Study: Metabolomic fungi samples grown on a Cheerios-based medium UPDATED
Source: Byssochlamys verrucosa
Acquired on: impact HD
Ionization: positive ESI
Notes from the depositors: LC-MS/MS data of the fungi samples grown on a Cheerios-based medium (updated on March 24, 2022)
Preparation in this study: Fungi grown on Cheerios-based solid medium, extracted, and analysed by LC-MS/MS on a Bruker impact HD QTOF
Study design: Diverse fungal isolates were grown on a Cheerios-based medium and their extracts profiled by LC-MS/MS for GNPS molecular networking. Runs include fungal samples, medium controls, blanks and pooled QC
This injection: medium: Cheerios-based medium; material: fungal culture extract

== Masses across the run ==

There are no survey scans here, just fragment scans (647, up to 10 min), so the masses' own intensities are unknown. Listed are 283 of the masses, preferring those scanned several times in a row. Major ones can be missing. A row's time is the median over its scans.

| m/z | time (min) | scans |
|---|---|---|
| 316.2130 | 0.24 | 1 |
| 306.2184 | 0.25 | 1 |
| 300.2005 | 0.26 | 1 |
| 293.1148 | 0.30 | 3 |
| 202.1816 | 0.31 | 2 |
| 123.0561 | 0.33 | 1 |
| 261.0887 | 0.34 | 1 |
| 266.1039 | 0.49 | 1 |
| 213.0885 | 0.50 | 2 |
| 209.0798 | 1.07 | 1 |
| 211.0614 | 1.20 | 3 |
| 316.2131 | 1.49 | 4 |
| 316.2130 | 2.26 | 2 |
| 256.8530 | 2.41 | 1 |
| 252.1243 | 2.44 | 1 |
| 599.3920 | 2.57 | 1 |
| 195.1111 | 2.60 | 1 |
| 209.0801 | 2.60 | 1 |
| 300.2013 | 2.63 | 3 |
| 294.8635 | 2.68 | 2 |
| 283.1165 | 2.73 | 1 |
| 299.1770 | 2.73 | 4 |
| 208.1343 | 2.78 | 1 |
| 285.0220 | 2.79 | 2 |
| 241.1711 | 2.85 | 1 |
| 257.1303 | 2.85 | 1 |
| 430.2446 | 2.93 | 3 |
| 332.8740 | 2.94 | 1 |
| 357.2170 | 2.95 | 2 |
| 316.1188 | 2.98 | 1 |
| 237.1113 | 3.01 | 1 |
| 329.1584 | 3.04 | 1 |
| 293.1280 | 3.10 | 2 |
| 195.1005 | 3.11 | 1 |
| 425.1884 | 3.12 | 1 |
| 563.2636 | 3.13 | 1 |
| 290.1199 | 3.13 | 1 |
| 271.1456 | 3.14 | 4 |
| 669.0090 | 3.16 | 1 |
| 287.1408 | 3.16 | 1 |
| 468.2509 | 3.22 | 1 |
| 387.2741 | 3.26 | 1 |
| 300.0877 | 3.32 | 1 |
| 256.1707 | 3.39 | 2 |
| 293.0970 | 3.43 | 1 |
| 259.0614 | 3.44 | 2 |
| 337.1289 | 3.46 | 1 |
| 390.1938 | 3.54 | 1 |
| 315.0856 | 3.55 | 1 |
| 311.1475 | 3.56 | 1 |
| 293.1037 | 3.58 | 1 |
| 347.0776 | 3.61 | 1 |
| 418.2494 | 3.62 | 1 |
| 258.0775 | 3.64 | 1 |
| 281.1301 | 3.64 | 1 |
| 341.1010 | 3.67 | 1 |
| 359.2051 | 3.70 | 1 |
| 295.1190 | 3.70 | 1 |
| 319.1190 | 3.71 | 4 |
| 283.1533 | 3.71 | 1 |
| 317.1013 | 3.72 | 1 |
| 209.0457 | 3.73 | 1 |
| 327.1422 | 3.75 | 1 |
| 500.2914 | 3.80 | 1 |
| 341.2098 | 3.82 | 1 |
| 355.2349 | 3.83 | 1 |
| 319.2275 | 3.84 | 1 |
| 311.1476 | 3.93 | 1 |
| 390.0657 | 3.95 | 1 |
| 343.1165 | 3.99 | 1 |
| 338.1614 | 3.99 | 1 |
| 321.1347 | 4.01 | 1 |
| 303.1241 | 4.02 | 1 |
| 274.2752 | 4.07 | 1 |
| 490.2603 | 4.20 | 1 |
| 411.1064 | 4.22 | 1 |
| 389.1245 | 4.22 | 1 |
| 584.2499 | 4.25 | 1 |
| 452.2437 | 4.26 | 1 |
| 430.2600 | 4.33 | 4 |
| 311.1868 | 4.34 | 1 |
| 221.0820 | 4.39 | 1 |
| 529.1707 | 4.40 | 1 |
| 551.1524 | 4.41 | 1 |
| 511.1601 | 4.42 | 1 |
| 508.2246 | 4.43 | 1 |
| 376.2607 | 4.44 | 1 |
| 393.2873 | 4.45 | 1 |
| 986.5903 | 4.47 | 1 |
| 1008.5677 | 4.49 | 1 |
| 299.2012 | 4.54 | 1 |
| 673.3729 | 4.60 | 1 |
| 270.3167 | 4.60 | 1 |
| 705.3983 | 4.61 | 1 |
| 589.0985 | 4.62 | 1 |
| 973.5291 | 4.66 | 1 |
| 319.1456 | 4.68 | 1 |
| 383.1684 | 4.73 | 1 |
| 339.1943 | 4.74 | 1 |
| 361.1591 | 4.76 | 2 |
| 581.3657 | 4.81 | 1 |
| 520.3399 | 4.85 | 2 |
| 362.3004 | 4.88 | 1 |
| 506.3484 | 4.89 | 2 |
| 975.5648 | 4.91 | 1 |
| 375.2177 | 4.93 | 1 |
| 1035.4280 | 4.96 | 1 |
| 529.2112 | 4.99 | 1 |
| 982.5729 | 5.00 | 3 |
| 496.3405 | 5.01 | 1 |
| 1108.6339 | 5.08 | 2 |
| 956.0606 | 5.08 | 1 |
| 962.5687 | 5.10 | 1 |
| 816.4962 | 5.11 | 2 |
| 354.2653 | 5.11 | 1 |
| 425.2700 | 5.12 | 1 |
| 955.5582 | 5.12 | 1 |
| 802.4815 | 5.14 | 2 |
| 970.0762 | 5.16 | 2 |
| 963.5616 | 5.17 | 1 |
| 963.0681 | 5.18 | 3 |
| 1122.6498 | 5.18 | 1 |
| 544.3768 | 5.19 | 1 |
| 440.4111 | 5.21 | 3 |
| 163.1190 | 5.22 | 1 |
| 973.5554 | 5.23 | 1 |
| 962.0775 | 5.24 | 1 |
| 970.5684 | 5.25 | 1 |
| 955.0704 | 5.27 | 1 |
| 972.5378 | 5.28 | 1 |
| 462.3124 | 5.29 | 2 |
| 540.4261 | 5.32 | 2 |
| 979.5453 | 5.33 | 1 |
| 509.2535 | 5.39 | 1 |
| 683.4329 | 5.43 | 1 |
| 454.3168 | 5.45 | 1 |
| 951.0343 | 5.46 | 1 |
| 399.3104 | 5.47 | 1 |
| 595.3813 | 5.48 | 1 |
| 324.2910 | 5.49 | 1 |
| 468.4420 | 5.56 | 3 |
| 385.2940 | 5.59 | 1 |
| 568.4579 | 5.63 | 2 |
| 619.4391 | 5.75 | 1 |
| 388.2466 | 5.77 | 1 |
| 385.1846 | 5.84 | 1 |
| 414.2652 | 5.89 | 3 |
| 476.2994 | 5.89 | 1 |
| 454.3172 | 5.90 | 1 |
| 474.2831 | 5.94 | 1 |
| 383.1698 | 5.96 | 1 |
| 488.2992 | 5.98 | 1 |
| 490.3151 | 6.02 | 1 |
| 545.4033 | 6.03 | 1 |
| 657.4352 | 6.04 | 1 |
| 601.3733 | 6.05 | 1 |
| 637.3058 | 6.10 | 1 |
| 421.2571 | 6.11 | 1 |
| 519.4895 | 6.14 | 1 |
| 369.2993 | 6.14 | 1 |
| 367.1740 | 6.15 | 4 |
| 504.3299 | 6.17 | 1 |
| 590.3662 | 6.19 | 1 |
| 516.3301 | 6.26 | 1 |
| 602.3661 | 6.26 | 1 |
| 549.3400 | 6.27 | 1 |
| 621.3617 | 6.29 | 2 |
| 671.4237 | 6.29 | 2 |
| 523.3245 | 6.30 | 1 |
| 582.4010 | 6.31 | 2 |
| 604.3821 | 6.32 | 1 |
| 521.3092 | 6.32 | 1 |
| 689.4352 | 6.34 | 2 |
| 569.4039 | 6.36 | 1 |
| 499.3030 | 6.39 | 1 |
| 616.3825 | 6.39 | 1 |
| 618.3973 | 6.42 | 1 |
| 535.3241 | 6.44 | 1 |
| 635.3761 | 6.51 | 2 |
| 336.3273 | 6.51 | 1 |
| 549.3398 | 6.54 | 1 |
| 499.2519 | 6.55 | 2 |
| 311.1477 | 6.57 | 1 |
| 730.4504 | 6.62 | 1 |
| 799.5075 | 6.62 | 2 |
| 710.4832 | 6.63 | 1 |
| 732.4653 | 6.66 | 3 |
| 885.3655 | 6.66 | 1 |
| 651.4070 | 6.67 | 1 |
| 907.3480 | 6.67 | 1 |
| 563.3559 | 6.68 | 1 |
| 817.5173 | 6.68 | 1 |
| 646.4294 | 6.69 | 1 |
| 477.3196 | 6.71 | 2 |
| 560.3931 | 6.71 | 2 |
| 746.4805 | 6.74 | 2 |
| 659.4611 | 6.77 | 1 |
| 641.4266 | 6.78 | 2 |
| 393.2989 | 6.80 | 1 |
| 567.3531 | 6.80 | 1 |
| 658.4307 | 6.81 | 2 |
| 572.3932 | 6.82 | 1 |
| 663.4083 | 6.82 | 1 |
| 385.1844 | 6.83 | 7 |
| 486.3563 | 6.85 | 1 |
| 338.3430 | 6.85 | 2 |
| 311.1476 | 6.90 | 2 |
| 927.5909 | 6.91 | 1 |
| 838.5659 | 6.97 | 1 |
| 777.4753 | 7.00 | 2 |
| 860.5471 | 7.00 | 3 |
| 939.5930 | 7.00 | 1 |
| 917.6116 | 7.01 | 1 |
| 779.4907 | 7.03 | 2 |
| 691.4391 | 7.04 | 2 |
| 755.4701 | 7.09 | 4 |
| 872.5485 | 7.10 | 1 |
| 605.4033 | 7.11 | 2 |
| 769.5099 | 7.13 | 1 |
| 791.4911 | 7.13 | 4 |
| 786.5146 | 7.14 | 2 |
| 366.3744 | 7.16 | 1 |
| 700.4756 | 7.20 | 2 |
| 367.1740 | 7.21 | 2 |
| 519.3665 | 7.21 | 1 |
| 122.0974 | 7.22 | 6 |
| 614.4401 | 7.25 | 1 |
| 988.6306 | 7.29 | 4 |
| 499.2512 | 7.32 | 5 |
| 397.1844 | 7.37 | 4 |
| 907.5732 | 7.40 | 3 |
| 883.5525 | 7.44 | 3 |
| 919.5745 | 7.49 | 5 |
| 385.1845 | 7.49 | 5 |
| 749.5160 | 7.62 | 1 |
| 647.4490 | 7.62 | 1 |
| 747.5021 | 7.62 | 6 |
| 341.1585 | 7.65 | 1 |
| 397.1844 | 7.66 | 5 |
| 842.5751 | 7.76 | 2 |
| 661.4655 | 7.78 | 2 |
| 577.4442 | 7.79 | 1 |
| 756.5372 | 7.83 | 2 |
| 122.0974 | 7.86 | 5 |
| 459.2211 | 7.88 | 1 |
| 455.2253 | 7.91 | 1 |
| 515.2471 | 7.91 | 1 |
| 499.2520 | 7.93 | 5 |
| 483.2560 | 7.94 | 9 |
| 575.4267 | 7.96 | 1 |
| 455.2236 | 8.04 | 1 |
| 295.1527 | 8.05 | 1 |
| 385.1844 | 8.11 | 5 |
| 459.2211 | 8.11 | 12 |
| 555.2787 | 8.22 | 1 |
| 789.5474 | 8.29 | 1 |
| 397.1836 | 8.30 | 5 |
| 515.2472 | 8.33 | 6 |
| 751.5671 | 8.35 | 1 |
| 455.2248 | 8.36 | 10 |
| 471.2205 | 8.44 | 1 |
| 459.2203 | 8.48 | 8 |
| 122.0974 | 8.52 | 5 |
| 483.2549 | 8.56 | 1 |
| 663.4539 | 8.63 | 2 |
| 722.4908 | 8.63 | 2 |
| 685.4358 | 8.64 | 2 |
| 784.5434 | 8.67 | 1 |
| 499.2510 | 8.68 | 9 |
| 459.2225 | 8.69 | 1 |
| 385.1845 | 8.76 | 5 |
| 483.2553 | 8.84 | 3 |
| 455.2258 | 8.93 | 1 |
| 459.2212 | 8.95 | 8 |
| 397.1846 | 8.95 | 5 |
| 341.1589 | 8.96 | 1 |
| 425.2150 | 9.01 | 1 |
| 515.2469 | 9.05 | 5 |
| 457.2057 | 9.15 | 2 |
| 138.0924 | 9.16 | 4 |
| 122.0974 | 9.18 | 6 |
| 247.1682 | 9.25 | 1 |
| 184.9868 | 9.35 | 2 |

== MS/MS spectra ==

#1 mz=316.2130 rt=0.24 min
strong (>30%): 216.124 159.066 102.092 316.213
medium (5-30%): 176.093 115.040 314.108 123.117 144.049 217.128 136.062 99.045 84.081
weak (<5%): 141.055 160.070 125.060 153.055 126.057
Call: Tentatively COC(=O)CCC(=O)OCCN1C(C)(C)CC(O)CC1(C)C or a related isomer (C16H29NO5, [M+H]+).
Assigned peaks:
  m/z 84.081 C5H10N+
  m/z 99.045 C5H7O2+
  m/z 102.092 C5H12NO+
  m/z 115.040 C5H7O3+
  m/z 123.117 C9H15+
  m/z 125.060 C7H9O2+
  m/z 126.057 C6H8NO2+
  m/z 136.062 C4H10NO4+
  m/z 141.055 C7H9O3+
  m/z 153.055 C8H9O3+
  m/z 159.066 C7H11O4+
  m/z 176.093 C7H14NO4+
  m/z 216.124 C10H18NO4+
  m/z 316.213 C16H30NO5+ precursor
Candidates for C16H29NO5 [M+H]+, with the chance of each:
  COC(=O)CCC(=O)OCCN1C(C)(C)CC(O)CC1(C)C 37%
  C=C(CC(=O)OC)OOCCN1C(C)(C)CC(O)CC1(C)C 6%
  COC(=O)CCC(=O)OCCN1C(C)(C)CCC(O)C1(C)C 3%
  something else 54%

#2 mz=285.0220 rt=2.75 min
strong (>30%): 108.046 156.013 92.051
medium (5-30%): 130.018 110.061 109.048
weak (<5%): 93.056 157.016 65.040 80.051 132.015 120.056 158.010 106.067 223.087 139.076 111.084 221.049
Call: Level 2: Sulfachloropyridazine | C10H9ClN4O2S | [M+H]+ | Nc1ccc(S(=O)(=O)Nc2ccc(Cl)nn2)cc1.
Assigned peaks:
  m/z 65.040 C5H5+
  m/z 80.051 C5H6N+
  m/z 92.051 C6H6N+
  m/z 108.046 C6H6NO+
  m/z 110.061 C6H8NO+
  m/z 120.056 C6H6N3+
  m/z 130.018 C4H5ClN3+
  m/z 156.013 C6H6NO2S+

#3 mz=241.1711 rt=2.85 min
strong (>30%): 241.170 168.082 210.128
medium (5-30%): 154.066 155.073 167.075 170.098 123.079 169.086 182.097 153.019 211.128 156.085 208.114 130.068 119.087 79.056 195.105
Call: [M+H]+ of C16H20N2; best candidate, uncertain: Festuclavine, CC1CC2c3cccc4[nH]cc(c34)CC2N(C)C1.
Assigned peaks:
  m/z 119.087 C9H11+
  m/z 154.066 C11H8N+
  m/z 168.082 C12H10N+
  m/z 170.098 C12H12N+
  m/z 182.097 C13H12N+
  m/z 210.128 C15H16N+
  m/z 241.170 C16H21N2+ precursor
Candidates for C16H20N2 [M+H]+, with the chance of each:
  Festuclavine, CC1CC2c3cccc4[nH]cc(c34)CC2N(C)C1 53%
  CNC1C(C)CC2Cc3c[nH]c4cccc(c34)C21 (in silico) 3%
  something else 44%

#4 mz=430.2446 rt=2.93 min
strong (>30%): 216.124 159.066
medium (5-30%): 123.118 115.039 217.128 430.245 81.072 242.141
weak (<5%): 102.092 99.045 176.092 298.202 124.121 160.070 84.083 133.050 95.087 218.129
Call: [M+H]+ of C21H35NO8, probably COC(=O)CCC(=O)OCCN1C(C)(C)CC(OC(=O)CCC(=O)OC)CC1(C)C. Likely class: Carboxylic acids and derivatives.
Assigned peaks:
  m/z 99.045 C5H7O2+
  m/z 102.092 C5H12NO+
  m/z 115.039 C5H7O3+
  m/z 123.118 C9H15+
  m/z 159.066 C7H11O4+
  m/z 216.124 C10H18NO4+
  m/z 242.141 C12H20NO4+
  m/z 430.245 C21H36NO8+ precursor
Candidates for C21H35NO8 [M+H]+, with the chance of each:
  COC(=O)CCC(=O)OCCN1C(C)(C)CC(OC(=O)CCC(=O)OC)CC1(C)C 78%
  something else 22%

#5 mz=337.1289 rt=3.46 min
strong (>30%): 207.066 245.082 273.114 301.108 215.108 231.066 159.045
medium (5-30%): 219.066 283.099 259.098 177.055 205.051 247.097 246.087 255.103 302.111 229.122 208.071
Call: [M+H]+ of C17H20O7; probably COc1c(C)c2c(c(O)c1CC=C(C)C(O)CC(=O)O)C(=O)OC2 or a near isomer. Likely class: Isocoumarans.
Assigned peaks:
  m/z 159.045 C10H7O2+
  m/z 177.055 C10H9O3+
  m/z 205.051 C11H9O4+
  m/z 207.066 C11H11O4+
  m/z 215.108 C14H15O2+
  m/z 219.066 C12H11O4+
  m/z 229.122 C15H17O2+
  m/z 231.066 C13H11O4+
  m/z 245.082 C14H13O4+
  m/z 247.097 C14H15O4+
  m/z 255.103 C16H15O3+
  m/z 259.098 C15H15O4+
  m/z 273.114 C16H17O4+
  m/z 283.099 C17H15O4+
  m/z 301.108 C17H17O5+
Candidates for C17H20O7 [M+H]+, with the chance of each:
  COc1c(C)c2c(c(O)c1CC=C(C)C(O)CC(=O)O)C(=O)OC2 10%
  something else 90%

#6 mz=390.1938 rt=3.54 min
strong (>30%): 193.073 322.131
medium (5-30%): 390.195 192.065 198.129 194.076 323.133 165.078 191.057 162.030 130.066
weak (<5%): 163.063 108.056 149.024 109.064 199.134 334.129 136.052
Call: C22H23N5O2, seen as [M+H]+. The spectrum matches Roquefortine C, [nH]1cncc1C=C1N=C(O)C2CC3(C(C)(C)C=C)c4ccccc4NC3N2C1=O (MSI level 2).
Assigned peaks:
  m/z 108.056 C5H6N3+
  m/z 130.066 C9H8N+
  m/z 136.052 C6H6N3O+
  m/z 162.030 C7H4N3O2+
  m/z 163.063 C7H7N4O+
  m/z 165.078 C7H9N4O+
  m/z 191.057 C8H7N4O2+
  m/z 193.073 C8H9N4O2+
  m/z 198.129 C14H16N+
  m/z 322.131 C17H16N5O2+
  m/z 334.129 C18H16N5O2+
  m/z 390.195 C22H24N5O2+ precursor

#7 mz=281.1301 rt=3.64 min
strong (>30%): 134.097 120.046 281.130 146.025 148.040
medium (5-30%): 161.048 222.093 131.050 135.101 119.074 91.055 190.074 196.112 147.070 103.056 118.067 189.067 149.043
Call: Putatively cyclopeptine (C17H16N2O2, [M+H]+): CN1C(=O)c2ccccc2NC(=O)C1Cc1ccccc1. (Organoheterocyclic compounds > Benzodiazepines).
Assigned peaks:
  m/z 91.055 C7H7+ benzyl/tropylium
  m/z 118.067 C8H8N+
  m/z 120.046 C7H6NO+
  m/z 131.050 C9H7O+
  m/z 134.097 C9H12N+
  m/z 148.040 C8H6NO2+
  m/z 189.067 C10H9N2O2+
  m/z 196.112 C14H14N+
  m/z 222.093 C15H12NO+
  m/z 281.130 C17H17N2O2+ precursor

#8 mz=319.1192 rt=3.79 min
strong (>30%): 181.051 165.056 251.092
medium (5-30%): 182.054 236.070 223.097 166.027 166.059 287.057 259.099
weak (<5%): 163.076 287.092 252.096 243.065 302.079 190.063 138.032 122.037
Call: Putatively Dechlorogriseofulvin (C17H18O6, [M+H]+): COC1=CC(=O)CC(C)C12Oc1cc(OC)cc(OC)c1C2=O.
Assigned peaks:
  m/z 163.076 C10H11O2+
  m/z 165.056 C9H9O3+
  m/z 181.051 C9H9O4+
  m/z 223.097 C12H15O4+
  m/z 243.065 C14H11O4+
  m/z 251.092 C13H15O5+
  m/z 259.099 C15H15O4+
  m/z 287.092 C16H15O5+

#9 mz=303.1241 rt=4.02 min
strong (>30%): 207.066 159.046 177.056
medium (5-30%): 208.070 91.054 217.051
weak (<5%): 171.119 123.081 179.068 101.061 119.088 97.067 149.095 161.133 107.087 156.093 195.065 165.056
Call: [M+H-H2O]+ of C17H20O6, probably mycophenolic acid, COc1c(C)c2c(c(O)c1CC=C(C)CCC(=O)O)C(=O)OC2. Likely class: Isocoumarans.
Assigned peaks:
  m/z 91.054 C7H7+ benzyl/tropylium
  m/z 123.081 C8H11O+
  m/z 159.046 C10H7O2+
  m/z 171.119 C13H15+
  m/z 177.056 C10H9O3+
  m/z 207.066 C11H11O4+
  m/z 217.051 C12H9O4+
Candidates for C17H20O6 [M+H-H2O]+, with the chance of each:
  mycophenolic acid, COc1c(C)c2c(c(O)c1CC=C(C)CCC(=O)O)C(=O)OC2 84%
  COc1c(C)c2c(c(O)c1CC=C(C)CCC(=O)O)CC(=O)O2 3%
  something else 13%

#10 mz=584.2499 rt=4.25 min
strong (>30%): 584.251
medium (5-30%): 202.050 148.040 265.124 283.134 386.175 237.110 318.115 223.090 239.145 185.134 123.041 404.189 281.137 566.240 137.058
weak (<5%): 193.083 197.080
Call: [M+H]+ of C31H37NO10, probably Pyripyropene A, CC(=O)OCC1(C)C(OC(C)=O)CCC2(C)C1CC(OC(C)=O)C1(C)Oc3cc(-c4cccnc4)oc(=O)c3C(O)C21. Likely class: Steroids and steroid derivatives.
Assigned peaks:
  m/z 148.040 C8H6NO2+
  m/z 185.134 C14H17+
  m/z 202.050 C11H8NO3+
  m/z 239.145 C17H19O+
  m/z 265.124 C18H17O2+
  m/z 281.137 C22H17+
  m/z 283.134 C18H19O3+
  m/z 318.115 C20H16NO3+
  m/z 404.189 C25H26NO4+
  m/z 566.240 C31H36NO9+
  m/z 584.251 C31H38NO10+ precursor
Candidates for C31H37NO10 [M+H]+, with the chance of each:
  Pyripyropene A, CC(=O)OCC1(C)C(OC(C)=O)CCC2(C)C1CC(OC(C)=O)C1(C)Oc3cc(-c4cccnc4)oc(=O)c3C(O)C21 80%
  CC(=O)OCC1(C)C(OC(C)=O)CCC2(C)C1CC(OC(C)=O)C1(C)Oc3cc(-c4ccncc4)oc(=O)c3C(O)C21 7%
  CC(=O)OCC1(C)C(OC(C)=O)CCC2(C)C1CC(OC(C)=O)C1(C)Oc3cc(-c4ccccn4)oc(=O)c3C(O)C21 5%
  something else 8%

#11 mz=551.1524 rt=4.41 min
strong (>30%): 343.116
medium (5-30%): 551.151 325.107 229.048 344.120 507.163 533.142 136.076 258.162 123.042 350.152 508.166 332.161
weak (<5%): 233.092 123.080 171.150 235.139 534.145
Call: [M+Na]+ of C27H28O11; best candidate, uncertain: COc1c(C)c2c(c(O)c1CC=C(C)CCC(=O)OC1c3cc(O)cc(O)c3C(=O)OC1(C)O)C(=O)OC2.
Assigned peaks:
  m/z 123.080 C8H11O+
  m/z 229.048 C11H10NaO4+
  m/z 507.163 C26H28NaO9+
  m/z 533.142 C27H26NaO10+
  m/z 551.151 C27H28NaO11+ precursor
Candidates for C27H28O11 [M+Na]+, with the chance of each:
  COc1c(C)c2c(c(O)c1CC=C(C)CCC(=O)OC1c3cc(O)cc(O)c3C(=O)OC1(C)O)C(=O)OC2 53%
  something else 47%

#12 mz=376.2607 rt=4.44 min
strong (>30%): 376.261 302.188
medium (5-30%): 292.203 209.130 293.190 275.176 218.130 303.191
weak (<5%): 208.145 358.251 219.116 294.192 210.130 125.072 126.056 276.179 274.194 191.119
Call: [M+H]+ of C21H33N3O3, probably CC(C)(C)C(=O)Nc1cc(NC(=O)C(C)(C)C)cc(NC(=O)C(C)(C)C)c1. Likely class: Benzene and substituted derivatives.
Assigned peaks:
  m/z 125.072 C6H9N2O+
  m/z 126.056 C6H8NO2+
  m/z 208.145 C11H18N3O+
  m/z 209.130 C11H17N2O2+
  m/z 218.130 C12H16N3O+
  m/z 219.116 C12H15N2O2+
  m/z 274.194 C16H24N3O+
  m/z 275.176 C16H23N2O2+
  m/z 292.203 C16H26N3O2+
  m/z 302.188 C17H24N3O2+
  m/z 358.251 C21H32N3O2+
  m/z 376.261 C21H34N3O3+ precursor
Candidates for C21H33N3O3 [M+H]+, with the chance of each:
  CC(C)(C)C(=O)Nc1cc(NC(=O)C(C)(C)C)cc(NC(=O)C(C)(C)C)c1 71%
  something else 29%

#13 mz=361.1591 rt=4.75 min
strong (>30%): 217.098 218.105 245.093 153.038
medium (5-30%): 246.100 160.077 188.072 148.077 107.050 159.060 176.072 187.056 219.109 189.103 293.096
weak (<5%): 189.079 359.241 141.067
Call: C19H24N2O3S, seen as [M+H]+. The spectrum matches Fusaperazine E, CSC1C(=O)N(C)C(=Cc2ccc(OCC=C(C)C)cc2)C(=O)N1C (MSI level 2).
Assigned peaks:
  m/z 107.050 C7H7O+
  m/z 141.067 C6H9N2O2+
  m/z 148.077 C9H10NO+
  m/z 153.038 C8H9OS+
  m/z 159.060 C6H11N2OS+
  m/z 160.077 C10H10NO+
  m/z 176.072 C10H10NO2+
  m/z 188.072 C11H10NO2+
  m/z 189.103 C11H13N2O+
  m/z 217.098 C12H13N2O2+
  m/z 245.093 C13H13N2O3+

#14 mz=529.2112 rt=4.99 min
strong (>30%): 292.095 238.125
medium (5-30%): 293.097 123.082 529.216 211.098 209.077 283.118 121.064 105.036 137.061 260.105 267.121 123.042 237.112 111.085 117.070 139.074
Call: [M+Na]+ of C32H30N2O4, probably Asperphenamate, O=C(NC(COC(=O)C(Cc1ccccc1)NC(=O)c1ccccc1)Cc1ccccc1)c1ccccc1.
Assigned peaks:
  m/z 117.070 C9H9+
  m/z 123.082 C8H11O+
  m/z 139.074 C6H12NaO2+
  m/z 211.098 C11H15O4+
  m/z 238.125 C16H16NO+
  m/z 260.105 C16H15NNaO+
  m/z 267.121 C21H15+
  m/z 292.095 C16H15NNaO3+
  m/z 529.216 C32H30N2NaO4+ precursor
Candidates for C32H30N2O4 [M+Na]+, with the chance of each:
  Asperphenamate, O=C(NC(COC(=O)C(Cc1ccccc1)NC(=O)c1ccccc1)Cc1ccccc1)c1ccccc1 85%
  something else 15%

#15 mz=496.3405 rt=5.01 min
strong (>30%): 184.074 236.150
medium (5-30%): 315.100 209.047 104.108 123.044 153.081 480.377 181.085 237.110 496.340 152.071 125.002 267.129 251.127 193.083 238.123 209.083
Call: Lipid: LPC 16:0 (C24H50NO7P, [M+H]+).
Assigned peaks:
  m/z 104.108 C5H14NO+
  m/z 152.071 C8H10NO2+
  m/z 184.074 C5H15NO4P+
  m/z 496.340 C24H51NO7P+ precursor

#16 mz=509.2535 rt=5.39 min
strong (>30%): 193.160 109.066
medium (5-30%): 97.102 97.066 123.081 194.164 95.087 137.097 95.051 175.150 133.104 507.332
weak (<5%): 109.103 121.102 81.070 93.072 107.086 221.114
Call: [M+H]+ of C30H36O7; best candidate, uncertain: Phenylpyropene B, CC(=O)OCC1(C)C(OC(C)=O)CCC2(C)C3Cc4c(cc(-c5ccccc5)oc4=O)OC3(C)CCC12. This scan alone may not settle the call.
Assigned peaks:
  m/z 95.087 C7H11+
  m/z 97.066 C6H9O+
  m/z 97.102 C7H13+
  m/z 109.066 C7H9O+
  m/z 109.103 C8H13+
  m/z 123.081 C8H11O+
  m/z 137.097 C9H13O+
  m/z 175.150 C13H19+
  m/z 193.160 C13H21O+
Candidates for C30H36O7 [M+H]+, with the chance of each:
  Phenylpyropene B, CC(=O)OCC1(C)C(OC(C)=O)CCC2(C)C3Cc4c(cc(-c5ccccc5)oc4=O)OC3(C)CCC12 55%
  something else 45%

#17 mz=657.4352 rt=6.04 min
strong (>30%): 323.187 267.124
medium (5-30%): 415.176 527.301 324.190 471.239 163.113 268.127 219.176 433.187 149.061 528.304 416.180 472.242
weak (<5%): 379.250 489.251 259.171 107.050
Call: [M+H]+ of C39H60O8; best candidate, uncertain: CC(C)(C)c1cc(CCC(=O)OCC(CO)(CO)COC(=O)CCc2cc(C(C)(C)C)c(O)c(C(C)(C)C)c2)cc(C(C)(C)C)c1O. Likely class: Benzene and substituted derivatives.
Assigned peaks:
  m/z 149.061 C9H9O2+
  m/z 163.113 C11H15O+
  m/z 219.176 C15H23O+
  m/z 267.124 C14H19O5+
  m/z 323.187 C18H27O5+
  m/z 379.250 C22H35O5+
  m/z 415.176 C23H27O7+
  m/z 433.187 C23H29O8+
  m/z 471.239 C27H35O7+
  m/z 527.301 C31H43O7+
Candidates for C39H60O8 [M+H]+, with the chance of each:
  CC(C)(C)c1cc(CCC(=O)OCC(CO)(CO)COC(=O)CCc2cc(C(C)(C)C)c(O)c(C(C)(C)C)c2)cc(C(C)(C)C)c1O 65%
  CC(C)(C)c1cc(CCC(=O)OCC(C)(COC(=O)CCc2cc(C(C)(C)C)c(O)c(C(C)(C)C)c2)C(O)O)cc(C(C)(C)C)c1O 7%
  something else 28%

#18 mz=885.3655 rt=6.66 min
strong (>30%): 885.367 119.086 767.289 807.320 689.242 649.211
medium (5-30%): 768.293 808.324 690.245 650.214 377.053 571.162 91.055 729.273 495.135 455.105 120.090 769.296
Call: [M+H]+ of C53H58O8P2; best candidate, uncertain: CC(C)(c1ccccc1)c1ccc(OP2(=O)OCC3(CO2)COP(=O)(Oc2ccc(C(C)(C)c4ccccc4)cc2C(C)(C)c2ccccc2)OC3)c(C(C)(C)c2ccccc2)c1.
Assigned peaks:
  m/z 91.055 C7H7+
  m/z 119.086 C9H11+
  m/z 689.242 C38H43O8P2+
  m/z 885.367 C53H59O8P2+ precursor
Candidates for C53H58O8P2 [M+H]+, with the chance of each:
  CC(C)(c1ccccc1)c1ccc(OP2(=O)OCC3(CO2)COP(=O)(Oc2ccc(C(C)(C)c4ccccc4)cc2C(C)(C)c2ccccc2)OC3)c(C(C)(C)c2ccccc2)c1 54%
  something else 46%

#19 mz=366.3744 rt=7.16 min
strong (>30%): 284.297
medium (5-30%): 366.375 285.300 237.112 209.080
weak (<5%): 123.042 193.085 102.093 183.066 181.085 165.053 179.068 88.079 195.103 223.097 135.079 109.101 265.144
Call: Tentatively N-cyclohexyloctadecanamide, CCCCCCCCCCCCCCCCCC(=O)NC1CCCCC1 or a related isomer (C24H47NO, [M+H]+). This scan alone may not settle the call.
Assigned peaks:
  m/z 284.297 C18H38NO+
  m/z 366.375 C24H48NO+ precursor

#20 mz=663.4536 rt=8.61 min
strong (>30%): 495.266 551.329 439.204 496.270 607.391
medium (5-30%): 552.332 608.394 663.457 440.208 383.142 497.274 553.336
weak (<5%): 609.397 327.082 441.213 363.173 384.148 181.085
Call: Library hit: Tris(2,4-di-tert-butylphenyl)phosphate; C42H63O4P; [M+H]+; CC(C)(C)c1ccc(OP(=O)(Oc2ccc(C(C)(C)C)cc2C(C)(C)C)Oc2ccc(C(C)(C)C)cc2C(C)(C)C)c(C(C)(C)C)c1. (Organic acids and derivatives > Organic phosphoric acids and derivatives).
Assigned peaks:
  m/z 383.142 C22H24O4P+
  m/z 439.204 C26H32O4P+
  m/z 495.266 C30H40O4P+
  m/z 551.329 C34H48O4P+
  m/z 607.391 C38H56O4P+
  m/z 663.457 C42H64O4P+ precursor

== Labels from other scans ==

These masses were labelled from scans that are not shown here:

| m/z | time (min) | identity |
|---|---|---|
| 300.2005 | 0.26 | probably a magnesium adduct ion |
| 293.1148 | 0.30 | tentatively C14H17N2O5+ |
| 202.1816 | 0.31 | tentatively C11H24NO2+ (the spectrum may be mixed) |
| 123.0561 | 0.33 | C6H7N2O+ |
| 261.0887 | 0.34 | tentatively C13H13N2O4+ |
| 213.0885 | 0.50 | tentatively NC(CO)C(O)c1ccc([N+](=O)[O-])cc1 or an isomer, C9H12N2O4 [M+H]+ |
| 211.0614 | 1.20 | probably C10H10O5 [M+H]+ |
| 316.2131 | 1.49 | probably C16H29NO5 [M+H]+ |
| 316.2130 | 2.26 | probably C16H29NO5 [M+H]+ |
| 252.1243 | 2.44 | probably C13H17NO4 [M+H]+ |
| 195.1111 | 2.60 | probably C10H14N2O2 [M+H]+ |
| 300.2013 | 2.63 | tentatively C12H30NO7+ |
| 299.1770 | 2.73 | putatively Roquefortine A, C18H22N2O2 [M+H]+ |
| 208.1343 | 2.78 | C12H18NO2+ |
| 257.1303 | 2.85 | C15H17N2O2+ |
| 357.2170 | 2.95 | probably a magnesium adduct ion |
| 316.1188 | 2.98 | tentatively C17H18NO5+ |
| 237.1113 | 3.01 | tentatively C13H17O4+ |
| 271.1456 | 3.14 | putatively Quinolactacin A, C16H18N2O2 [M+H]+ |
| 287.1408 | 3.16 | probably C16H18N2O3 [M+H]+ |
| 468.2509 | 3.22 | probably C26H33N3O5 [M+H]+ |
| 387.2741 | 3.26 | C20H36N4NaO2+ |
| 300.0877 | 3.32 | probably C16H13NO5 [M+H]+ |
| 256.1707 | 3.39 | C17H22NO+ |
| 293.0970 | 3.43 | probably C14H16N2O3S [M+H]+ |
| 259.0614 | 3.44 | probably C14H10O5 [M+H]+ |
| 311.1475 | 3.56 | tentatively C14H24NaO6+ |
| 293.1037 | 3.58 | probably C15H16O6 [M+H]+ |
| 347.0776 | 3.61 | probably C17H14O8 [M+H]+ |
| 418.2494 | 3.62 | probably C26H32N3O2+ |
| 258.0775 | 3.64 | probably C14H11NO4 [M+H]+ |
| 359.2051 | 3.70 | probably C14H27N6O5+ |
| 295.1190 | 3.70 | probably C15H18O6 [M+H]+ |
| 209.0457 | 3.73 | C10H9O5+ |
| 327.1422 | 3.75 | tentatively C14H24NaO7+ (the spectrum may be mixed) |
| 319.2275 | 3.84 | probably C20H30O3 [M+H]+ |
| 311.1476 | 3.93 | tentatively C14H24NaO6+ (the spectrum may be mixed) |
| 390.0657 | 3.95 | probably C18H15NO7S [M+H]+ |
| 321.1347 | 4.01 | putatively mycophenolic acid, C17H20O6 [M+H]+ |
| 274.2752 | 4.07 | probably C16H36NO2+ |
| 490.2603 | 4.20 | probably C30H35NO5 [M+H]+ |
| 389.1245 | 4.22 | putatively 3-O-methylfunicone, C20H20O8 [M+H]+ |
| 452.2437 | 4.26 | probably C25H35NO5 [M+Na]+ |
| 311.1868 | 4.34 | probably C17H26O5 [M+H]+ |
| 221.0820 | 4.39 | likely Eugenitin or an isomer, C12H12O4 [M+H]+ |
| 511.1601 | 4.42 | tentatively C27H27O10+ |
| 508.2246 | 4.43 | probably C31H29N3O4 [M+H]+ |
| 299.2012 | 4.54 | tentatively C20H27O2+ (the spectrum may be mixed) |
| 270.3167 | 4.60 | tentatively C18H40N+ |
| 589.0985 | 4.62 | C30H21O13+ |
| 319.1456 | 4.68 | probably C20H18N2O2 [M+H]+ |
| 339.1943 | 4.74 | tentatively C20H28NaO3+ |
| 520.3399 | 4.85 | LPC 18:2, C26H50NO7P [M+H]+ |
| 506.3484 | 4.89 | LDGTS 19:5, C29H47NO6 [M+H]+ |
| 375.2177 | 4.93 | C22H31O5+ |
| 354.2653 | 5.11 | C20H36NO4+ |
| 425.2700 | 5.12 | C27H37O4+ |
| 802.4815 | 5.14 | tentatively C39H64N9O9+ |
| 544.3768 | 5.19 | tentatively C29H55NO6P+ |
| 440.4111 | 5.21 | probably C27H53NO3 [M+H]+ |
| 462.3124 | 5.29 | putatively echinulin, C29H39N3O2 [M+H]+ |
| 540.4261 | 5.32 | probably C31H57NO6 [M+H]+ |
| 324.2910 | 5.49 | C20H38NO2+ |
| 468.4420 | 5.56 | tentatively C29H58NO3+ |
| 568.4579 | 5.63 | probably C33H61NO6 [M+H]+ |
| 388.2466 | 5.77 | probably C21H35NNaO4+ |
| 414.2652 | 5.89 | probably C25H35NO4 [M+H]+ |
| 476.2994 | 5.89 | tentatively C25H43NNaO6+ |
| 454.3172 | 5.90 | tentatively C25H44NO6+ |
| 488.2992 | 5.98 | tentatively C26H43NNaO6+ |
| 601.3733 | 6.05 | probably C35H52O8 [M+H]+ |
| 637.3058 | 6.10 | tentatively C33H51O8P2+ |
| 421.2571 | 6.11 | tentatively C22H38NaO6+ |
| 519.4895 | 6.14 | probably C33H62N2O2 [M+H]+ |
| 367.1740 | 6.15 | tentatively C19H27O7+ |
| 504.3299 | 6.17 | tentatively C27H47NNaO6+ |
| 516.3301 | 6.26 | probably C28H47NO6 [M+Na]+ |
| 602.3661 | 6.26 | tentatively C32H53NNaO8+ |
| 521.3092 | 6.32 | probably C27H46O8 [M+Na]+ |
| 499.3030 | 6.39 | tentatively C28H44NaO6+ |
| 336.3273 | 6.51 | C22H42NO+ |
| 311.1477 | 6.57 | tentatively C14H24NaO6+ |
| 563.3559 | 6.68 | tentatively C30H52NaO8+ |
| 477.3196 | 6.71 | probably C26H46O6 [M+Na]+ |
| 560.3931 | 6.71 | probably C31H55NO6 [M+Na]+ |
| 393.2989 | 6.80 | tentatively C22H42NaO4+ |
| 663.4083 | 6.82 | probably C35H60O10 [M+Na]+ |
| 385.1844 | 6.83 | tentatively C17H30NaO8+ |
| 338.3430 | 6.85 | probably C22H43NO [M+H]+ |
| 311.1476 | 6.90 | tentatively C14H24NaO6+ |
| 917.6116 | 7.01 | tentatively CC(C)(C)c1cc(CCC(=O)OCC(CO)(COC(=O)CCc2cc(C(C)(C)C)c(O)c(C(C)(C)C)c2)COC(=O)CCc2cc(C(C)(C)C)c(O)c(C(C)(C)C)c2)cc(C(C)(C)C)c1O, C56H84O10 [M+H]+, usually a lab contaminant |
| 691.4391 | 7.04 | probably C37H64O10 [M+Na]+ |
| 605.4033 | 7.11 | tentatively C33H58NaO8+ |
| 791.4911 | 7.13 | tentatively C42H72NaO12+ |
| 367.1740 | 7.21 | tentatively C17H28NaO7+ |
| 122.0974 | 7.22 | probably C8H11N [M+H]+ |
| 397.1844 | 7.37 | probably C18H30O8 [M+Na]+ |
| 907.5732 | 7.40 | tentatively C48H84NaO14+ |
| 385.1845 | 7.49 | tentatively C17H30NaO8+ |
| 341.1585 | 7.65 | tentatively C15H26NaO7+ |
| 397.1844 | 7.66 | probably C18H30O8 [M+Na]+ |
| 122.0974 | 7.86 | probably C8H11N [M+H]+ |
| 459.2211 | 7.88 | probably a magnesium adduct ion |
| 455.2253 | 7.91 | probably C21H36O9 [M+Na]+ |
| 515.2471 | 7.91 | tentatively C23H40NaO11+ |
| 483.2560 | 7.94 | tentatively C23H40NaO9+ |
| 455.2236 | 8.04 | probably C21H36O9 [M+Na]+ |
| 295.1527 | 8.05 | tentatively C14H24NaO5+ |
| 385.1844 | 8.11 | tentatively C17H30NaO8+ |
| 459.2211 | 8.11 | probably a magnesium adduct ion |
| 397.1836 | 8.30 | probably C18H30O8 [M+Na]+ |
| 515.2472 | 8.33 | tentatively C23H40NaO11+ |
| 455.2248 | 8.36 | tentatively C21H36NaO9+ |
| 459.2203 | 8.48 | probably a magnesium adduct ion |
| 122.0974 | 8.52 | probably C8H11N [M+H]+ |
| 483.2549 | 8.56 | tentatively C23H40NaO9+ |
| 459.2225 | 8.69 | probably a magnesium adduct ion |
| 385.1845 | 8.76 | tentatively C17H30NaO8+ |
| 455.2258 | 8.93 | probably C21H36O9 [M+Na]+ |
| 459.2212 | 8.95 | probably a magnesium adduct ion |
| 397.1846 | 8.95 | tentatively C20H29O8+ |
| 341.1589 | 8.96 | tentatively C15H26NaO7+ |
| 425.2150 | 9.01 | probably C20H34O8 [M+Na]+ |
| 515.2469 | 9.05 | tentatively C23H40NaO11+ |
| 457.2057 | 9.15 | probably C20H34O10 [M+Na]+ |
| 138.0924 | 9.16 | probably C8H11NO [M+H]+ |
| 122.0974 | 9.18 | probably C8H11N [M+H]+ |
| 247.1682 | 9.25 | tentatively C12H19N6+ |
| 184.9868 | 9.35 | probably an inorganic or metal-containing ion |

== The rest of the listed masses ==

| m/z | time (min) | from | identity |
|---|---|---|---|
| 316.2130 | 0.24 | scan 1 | tentatively COC(=O)CCC(=O)OCCN1C(C)(C)CC(O)CC1(C)C or an isomer, C16H29NO5 [M+H]+, usually a lab contaminant |
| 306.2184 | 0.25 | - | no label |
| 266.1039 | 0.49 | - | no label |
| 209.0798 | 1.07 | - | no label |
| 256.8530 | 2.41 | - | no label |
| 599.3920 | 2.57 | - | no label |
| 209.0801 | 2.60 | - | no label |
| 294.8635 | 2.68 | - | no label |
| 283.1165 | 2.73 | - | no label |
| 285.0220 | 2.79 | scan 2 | putatively Sulfachloropyridazine, C10H9ClN4O2S [M+H]+, often an added standard |
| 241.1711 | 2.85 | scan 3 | tentatively Festuclavine, C16H20N2 [M+H]+ |
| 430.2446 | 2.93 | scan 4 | likely COC(=O)CCC(=O)OCCN1C(C)(C)CC(OC(=O)CCC(=O)OC)CC1(C)C, C21H35NO8 [M+H]+, usually a lab contaminant |
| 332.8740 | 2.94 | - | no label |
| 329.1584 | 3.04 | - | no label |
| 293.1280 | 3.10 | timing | probably [M+Na]+ of the molecule that gives 271.1456 (putatively Quinolactacin A) |
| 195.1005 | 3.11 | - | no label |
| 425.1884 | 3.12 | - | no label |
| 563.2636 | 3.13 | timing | probably [2M+Na]+ of the molecule that gives 271.1456 (putatively Quinolactacin A) |
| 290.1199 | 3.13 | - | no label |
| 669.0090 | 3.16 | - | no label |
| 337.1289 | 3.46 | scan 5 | likely COc1c(C)c2c(c(O)c1CC=C(C)C(O)CC(=O)O)C(=O)OC2 or an isomer, C17H20O7 [M+H]+ |
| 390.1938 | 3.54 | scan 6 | putatively Roquefortine C, C22H23N5O2 [M+H]+ |
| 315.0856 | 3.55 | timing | probably [M+Na]+ of the molecule that gives 293.1037 (C15H16O6) |
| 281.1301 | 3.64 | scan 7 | putatively cyclopeptine, C17H16N2O2 [M+H]+ |
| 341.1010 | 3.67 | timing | probably [M+Na]+ of the molecule that gives 319.1190 (putatively Dechlorogriseofulvin) |
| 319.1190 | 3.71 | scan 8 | putatively Dechlorogriseofulvin, C17H18O6 [M+H]+ |
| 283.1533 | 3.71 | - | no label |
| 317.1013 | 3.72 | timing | probably [M+Na]+ of the molecule that gives 295.1190 (C15H18O6) |
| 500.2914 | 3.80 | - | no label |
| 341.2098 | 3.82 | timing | probably [M+Na]+ of the molecule that gives 319.2275 (C20H30O3) |
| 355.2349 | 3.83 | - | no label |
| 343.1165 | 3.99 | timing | probably [M+Na]+ of the molecule that gives 321.1347 (putatively mycophenolic acid) |
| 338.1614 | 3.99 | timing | probably [M+NH4]+ of the molecule that gives 321.1347 (putatively mycophenolic acid) |
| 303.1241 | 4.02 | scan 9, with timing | probably [M+H-H2O]+ of the molecule that gives 321.1347 (putatively mycophenolic acid) |
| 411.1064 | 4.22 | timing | probably [M+Na]+ of the molecule that gives 389.1245 (putatively 3-O-methylfunicone) |
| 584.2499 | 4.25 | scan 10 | likely Pyripyropene A, C31H37NO10 [M+H]+ |
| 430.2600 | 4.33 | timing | probably [M+H]+ of the molecule that gives 452.2437 (C25H35NO5) |
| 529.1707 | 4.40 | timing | probably [M+H]+ of the molecule that gives 551.1524 (C27H28O11) |
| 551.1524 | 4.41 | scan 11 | tentatively COc1c(C)c2c(c(O)c1CC=C(C)CCC(=O)OC1c3cc(O)cc(O)c3C(=O)OC1(C)O)C(=O)OC2, C27H28O11 [M+Na]+ |
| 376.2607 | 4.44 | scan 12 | likely CC(C)(C)C(=O)Nc1cc(NC(=O)C(C)(C)C)cc(NC(=O)C(C)(C)C)c1, C21H33N3O3 [M+H]+, usually a lab contaminant |
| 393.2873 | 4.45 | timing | probably [M+NH4]+ of the molecule that gives 376.2607 (C21H33N3O3), usually a lab contaminant |
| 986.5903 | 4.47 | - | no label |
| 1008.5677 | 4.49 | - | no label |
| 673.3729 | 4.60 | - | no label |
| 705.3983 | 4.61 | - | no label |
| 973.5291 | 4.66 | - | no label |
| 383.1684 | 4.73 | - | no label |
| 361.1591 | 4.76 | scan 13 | putatively Fusaperazine E, C19H24N2O3S [M+H]+ |
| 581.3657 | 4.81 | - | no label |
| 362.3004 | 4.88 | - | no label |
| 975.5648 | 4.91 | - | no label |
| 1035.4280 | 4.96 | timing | probably [2M+Na]+ of the molecule that gives 529.2112 (likely Asperphenamate) |
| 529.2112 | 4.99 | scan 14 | likely Asperphenamate, C32H30N2O4 [M+Na]+ |
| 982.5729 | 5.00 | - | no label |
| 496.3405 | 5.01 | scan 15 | LPC 16:0, C24H50NO7P [M+H]+ |
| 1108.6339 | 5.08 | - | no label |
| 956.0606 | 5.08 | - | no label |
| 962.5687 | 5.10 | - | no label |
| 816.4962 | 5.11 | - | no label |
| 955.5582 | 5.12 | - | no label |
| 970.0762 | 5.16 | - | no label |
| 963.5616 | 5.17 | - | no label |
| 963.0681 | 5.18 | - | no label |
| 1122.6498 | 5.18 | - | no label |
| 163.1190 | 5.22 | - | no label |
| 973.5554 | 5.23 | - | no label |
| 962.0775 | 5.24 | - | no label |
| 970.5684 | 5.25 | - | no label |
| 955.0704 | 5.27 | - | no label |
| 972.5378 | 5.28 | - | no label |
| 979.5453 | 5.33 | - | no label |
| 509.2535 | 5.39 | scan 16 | tentatively Phenylpyropene B, C30H36O7 [M+H]+ |
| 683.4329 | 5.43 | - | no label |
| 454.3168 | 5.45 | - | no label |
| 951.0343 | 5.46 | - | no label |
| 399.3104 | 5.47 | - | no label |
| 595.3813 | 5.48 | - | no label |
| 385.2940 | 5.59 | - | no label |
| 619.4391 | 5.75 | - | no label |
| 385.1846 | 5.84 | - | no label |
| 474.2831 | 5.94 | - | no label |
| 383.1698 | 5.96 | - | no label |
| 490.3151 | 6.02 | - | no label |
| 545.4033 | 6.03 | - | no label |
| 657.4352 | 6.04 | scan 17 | tentatively CC(C)(C)c1cc(CCC(=O)OCC(CO)(CO)COC(=O)CCc2cc(C(C)(C)C)c(O)c(C(C)(C)C)c2)cc(C(C)(C)C)c1O, C39H60O8 [M+H]+, usually a lab contaminant |
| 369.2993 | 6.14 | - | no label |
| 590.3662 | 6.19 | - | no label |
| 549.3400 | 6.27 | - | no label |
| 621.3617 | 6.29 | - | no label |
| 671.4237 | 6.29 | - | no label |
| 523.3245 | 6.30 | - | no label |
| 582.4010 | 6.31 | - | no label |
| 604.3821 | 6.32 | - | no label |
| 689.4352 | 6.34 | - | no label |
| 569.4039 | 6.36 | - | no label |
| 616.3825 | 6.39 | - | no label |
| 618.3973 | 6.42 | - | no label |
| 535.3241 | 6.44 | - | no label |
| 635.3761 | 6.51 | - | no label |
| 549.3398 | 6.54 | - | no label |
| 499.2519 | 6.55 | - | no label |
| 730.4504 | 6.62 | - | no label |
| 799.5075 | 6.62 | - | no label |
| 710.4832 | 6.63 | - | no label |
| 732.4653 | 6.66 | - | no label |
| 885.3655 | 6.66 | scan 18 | tentatively CC(C)(c1ccccc1)c1ccc(OP2(=O)OCC3(CO2)COP(=O)(Oc2ccc(C(C)(C)c4ccccc4)cc2C(C)(C)c2ccccc2)OC3)c(C(C)(C)c2ccccc2)c1, C53H58O8P2 [M+H]+, usually a lab contaminant |
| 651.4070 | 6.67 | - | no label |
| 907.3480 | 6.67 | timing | probably [M+Na]+ of the molecule that gives 885.3655 (C53H58O8P2), usually a lab contaminant |
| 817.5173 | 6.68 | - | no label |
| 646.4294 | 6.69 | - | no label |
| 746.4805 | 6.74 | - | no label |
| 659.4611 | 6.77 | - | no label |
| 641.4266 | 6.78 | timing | probably [M+H]+ of the molecule that gives 663.4083 (C35H60O10) |
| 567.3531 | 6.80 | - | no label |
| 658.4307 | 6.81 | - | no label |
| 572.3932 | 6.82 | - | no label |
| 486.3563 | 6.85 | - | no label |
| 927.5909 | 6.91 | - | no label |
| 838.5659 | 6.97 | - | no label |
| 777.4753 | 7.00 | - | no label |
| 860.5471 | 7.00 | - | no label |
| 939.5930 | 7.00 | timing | probably [M+Na]+ of the molecule that gives 917.6116 (C56H84O10), usually a lab contaminant |
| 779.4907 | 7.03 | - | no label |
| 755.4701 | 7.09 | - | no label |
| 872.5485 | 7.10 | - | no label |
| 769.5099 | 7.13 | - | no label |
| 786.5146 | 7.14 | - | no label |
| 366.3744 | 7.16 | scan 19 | tentatively N-cyclohexyloctadecanamide or an isomer, C24H47NO [M+H]+, usually a lab contaminant |
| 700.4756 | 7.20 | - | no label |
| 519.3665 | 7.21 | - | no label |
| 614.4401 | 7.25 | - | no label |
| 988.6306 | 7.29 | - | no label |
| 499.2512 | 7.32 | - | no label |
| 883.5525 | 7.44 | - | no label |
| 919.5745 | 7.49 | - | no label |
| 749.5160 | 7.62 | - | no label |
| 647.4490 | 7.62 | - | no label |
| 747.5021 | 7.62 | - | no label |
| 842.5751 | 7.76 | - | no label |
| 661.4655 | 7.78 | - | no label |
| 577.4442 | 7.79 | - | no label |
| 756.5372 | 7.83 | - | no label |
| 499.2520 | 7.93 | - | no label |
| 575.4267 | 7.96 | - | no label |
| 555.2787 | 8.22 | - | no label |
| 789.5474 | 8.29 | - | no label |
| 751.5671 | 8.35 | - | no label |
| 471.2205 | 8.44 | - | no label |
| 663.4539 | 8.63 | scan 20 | putatively Tris(2,4-di-tert-butylphenyl)phosphate, C42H63O4P [M+H]+, usually a lab contaminant |
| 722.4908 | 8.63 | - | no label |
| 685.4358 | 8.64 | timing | probably [M+Na]+ of the molecule that gives 663.4539 (putatively Tris(2,4-di-tert-butylphenyl)phosphate), usually a lab contaminant |
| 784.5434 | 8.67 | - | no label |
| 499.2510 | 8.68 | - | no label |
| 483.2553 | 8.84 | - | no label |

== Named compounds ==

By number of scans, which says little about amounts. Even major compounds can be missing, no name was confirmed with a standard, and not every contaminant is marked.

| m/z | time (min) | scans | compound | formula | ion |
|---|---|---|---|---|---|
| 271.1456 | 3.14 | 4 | putatively Quinolactacin A | C16H18N2O2 | [M+H]+ |
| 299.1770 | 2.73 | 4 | putatively Roquefortine A | C18H22N2O2 | [M+H]+ |
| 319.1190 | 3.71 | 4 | putatively Dechlorogriseofulvin | C17H18O6 | [M+H]+ |
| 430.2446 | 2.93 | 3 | likely COC(=O)CCC(=O)OCCN1C(C)(C)CC(OC(=O)CCC(=O)OC)CC1(C)C, usually a lab contaminant | C21H35NO8 | [M+H]+ |
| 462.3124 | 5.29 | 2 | putatively echinulin | C29H39N3O2 | [M+H]+ |
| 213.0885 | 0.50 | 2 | tentatively NC(CO)C(O)c1ccc([N+](=O)[O-])cc1 or an isomer | C9H12N2O4 | [M+H]+ |
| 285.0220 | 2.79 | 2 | putatively Sulfachloropyridazine, often an added standard | C10H9ClN4O2S | [M+H]+ |
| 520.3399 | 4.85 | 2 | LPC 18:2 | C26H50NO7P | [M+H]+ |
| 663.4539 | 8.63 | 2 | putatively Tris(2,4-di-tert-butylphenyl)phosphate, usually a lab contaminant | C42H63O4P | [M+H]+ |
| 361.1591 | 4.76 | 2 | putatively Fusaperazine E | C19H24N2O3S | [M+H]+ |
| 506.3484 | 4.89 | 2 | LDGTS 19:5 | C29H47NO6 | [M+H]+ |
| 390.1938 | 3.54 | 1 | putatively Roquefortine C | C22H23N5O2 | [M+H]+ |
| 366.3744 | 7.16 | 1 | tentatively N-cyclohexyloctadecanamide or an isomer, usually a lab contaminant | C24H47NO | [M+H]+ |
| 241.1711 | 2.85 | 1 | tentatively Festuclavine | C16H20N2 | [M+H]+ |
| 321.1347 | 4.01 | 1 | putatively mycophenolic acid | C17H20O6 | [M+H]+ |
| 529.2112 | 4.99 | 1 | likely Asperphenamate | C32H30N2O4 | [M+Na]+ |
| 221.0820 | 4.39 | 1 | likely Eugenitin or an isomer | C12H12O4 | [M+H]+ |
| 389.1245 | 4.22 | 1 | putatively 3-O-methylfunicone | C20H20O8 | [M+H]+ |
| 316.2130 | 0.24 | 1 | tentatively COC(=O)CCC(=O)OCCN1C(C)(C)CC(O)CC1(C)C or an isomer, usually a lab contaminant | C16H29NO5 | [M+H]+ |
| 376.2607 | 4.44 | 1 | likely CC(C)(C)C(=O)Nc1cc(NC(=O)C(C)(C)C)cc(NC(=O)C(C)(C)C)c1, usually a lab contaminant | C21H33N3O3 | [M+H]+ |
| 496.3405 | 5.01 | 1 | LPC 16:0 | C24H50NO7P | [M+H]+ |
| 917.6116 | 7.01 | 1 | tentatively CC(C)(C)c1cc(CCC(=O)OCC(CO)(COC(=O)CCc2cc(C(C)(C)C)c(O)c(C(C)(C)C)c2)COC(=O)CCc2cc(C(C)(C)C)c(O)c(C(C)(C)C)c2)cc(C(C)(C)C)c1O, usually a lab contaminant | C56H84O10 | [M+H]+ |
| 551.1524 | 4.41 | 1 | tentatively COc1c(C)c2c(c(O)c1CC=C(C)CCC(=O)OC1c3cc(O)cc(O)c3C(=O)OC1(C)O)C(=O)OC2 | C27H28O11 | [M+Na]+ |
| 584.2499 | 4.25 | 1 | likely Pyripyropene A | C31H37NO10 | [M+H]+ |
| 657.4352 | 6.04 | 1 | tentatively CC(C)(C)c1cc(CCC(=O)OCC(CO)(CO)COC(=O)CCc2cc(C(C)(C)C)c(O)c(C(C)(C)C)c2)cc(C(C)(C)C)c1O, usually a lab contaminant | C39H60O8 | [M+H]+ |
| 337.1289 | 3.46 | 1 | likely COc1c(C)c2c(c(O)c1CC=C(C)C(O)CC(=O)O)C(=O)OC2 or an isomer | C17H20O7 | [M+H]+ |
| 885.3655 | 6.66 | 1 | tentatively CC(C)(c1ccccc1)c1ccc(OP2(=O)OCC3(CO2)COP(=O)(Oc2ccc(C(C)(C)c4ccccc4)cc2C(C)(C)c2ccccc2)OC3)c(C(C)(C)c2ccccc2)c1, usually a lab contaminant | C53H58O8P2 | [M+H]+ |
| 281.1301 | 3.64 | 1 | putatively cyclopeptine | C17H16N2O2 | [M+H]+ |
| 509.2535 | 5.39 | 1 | tentatively Phenylpyropene B | C30H36O7 | [M+H]+ |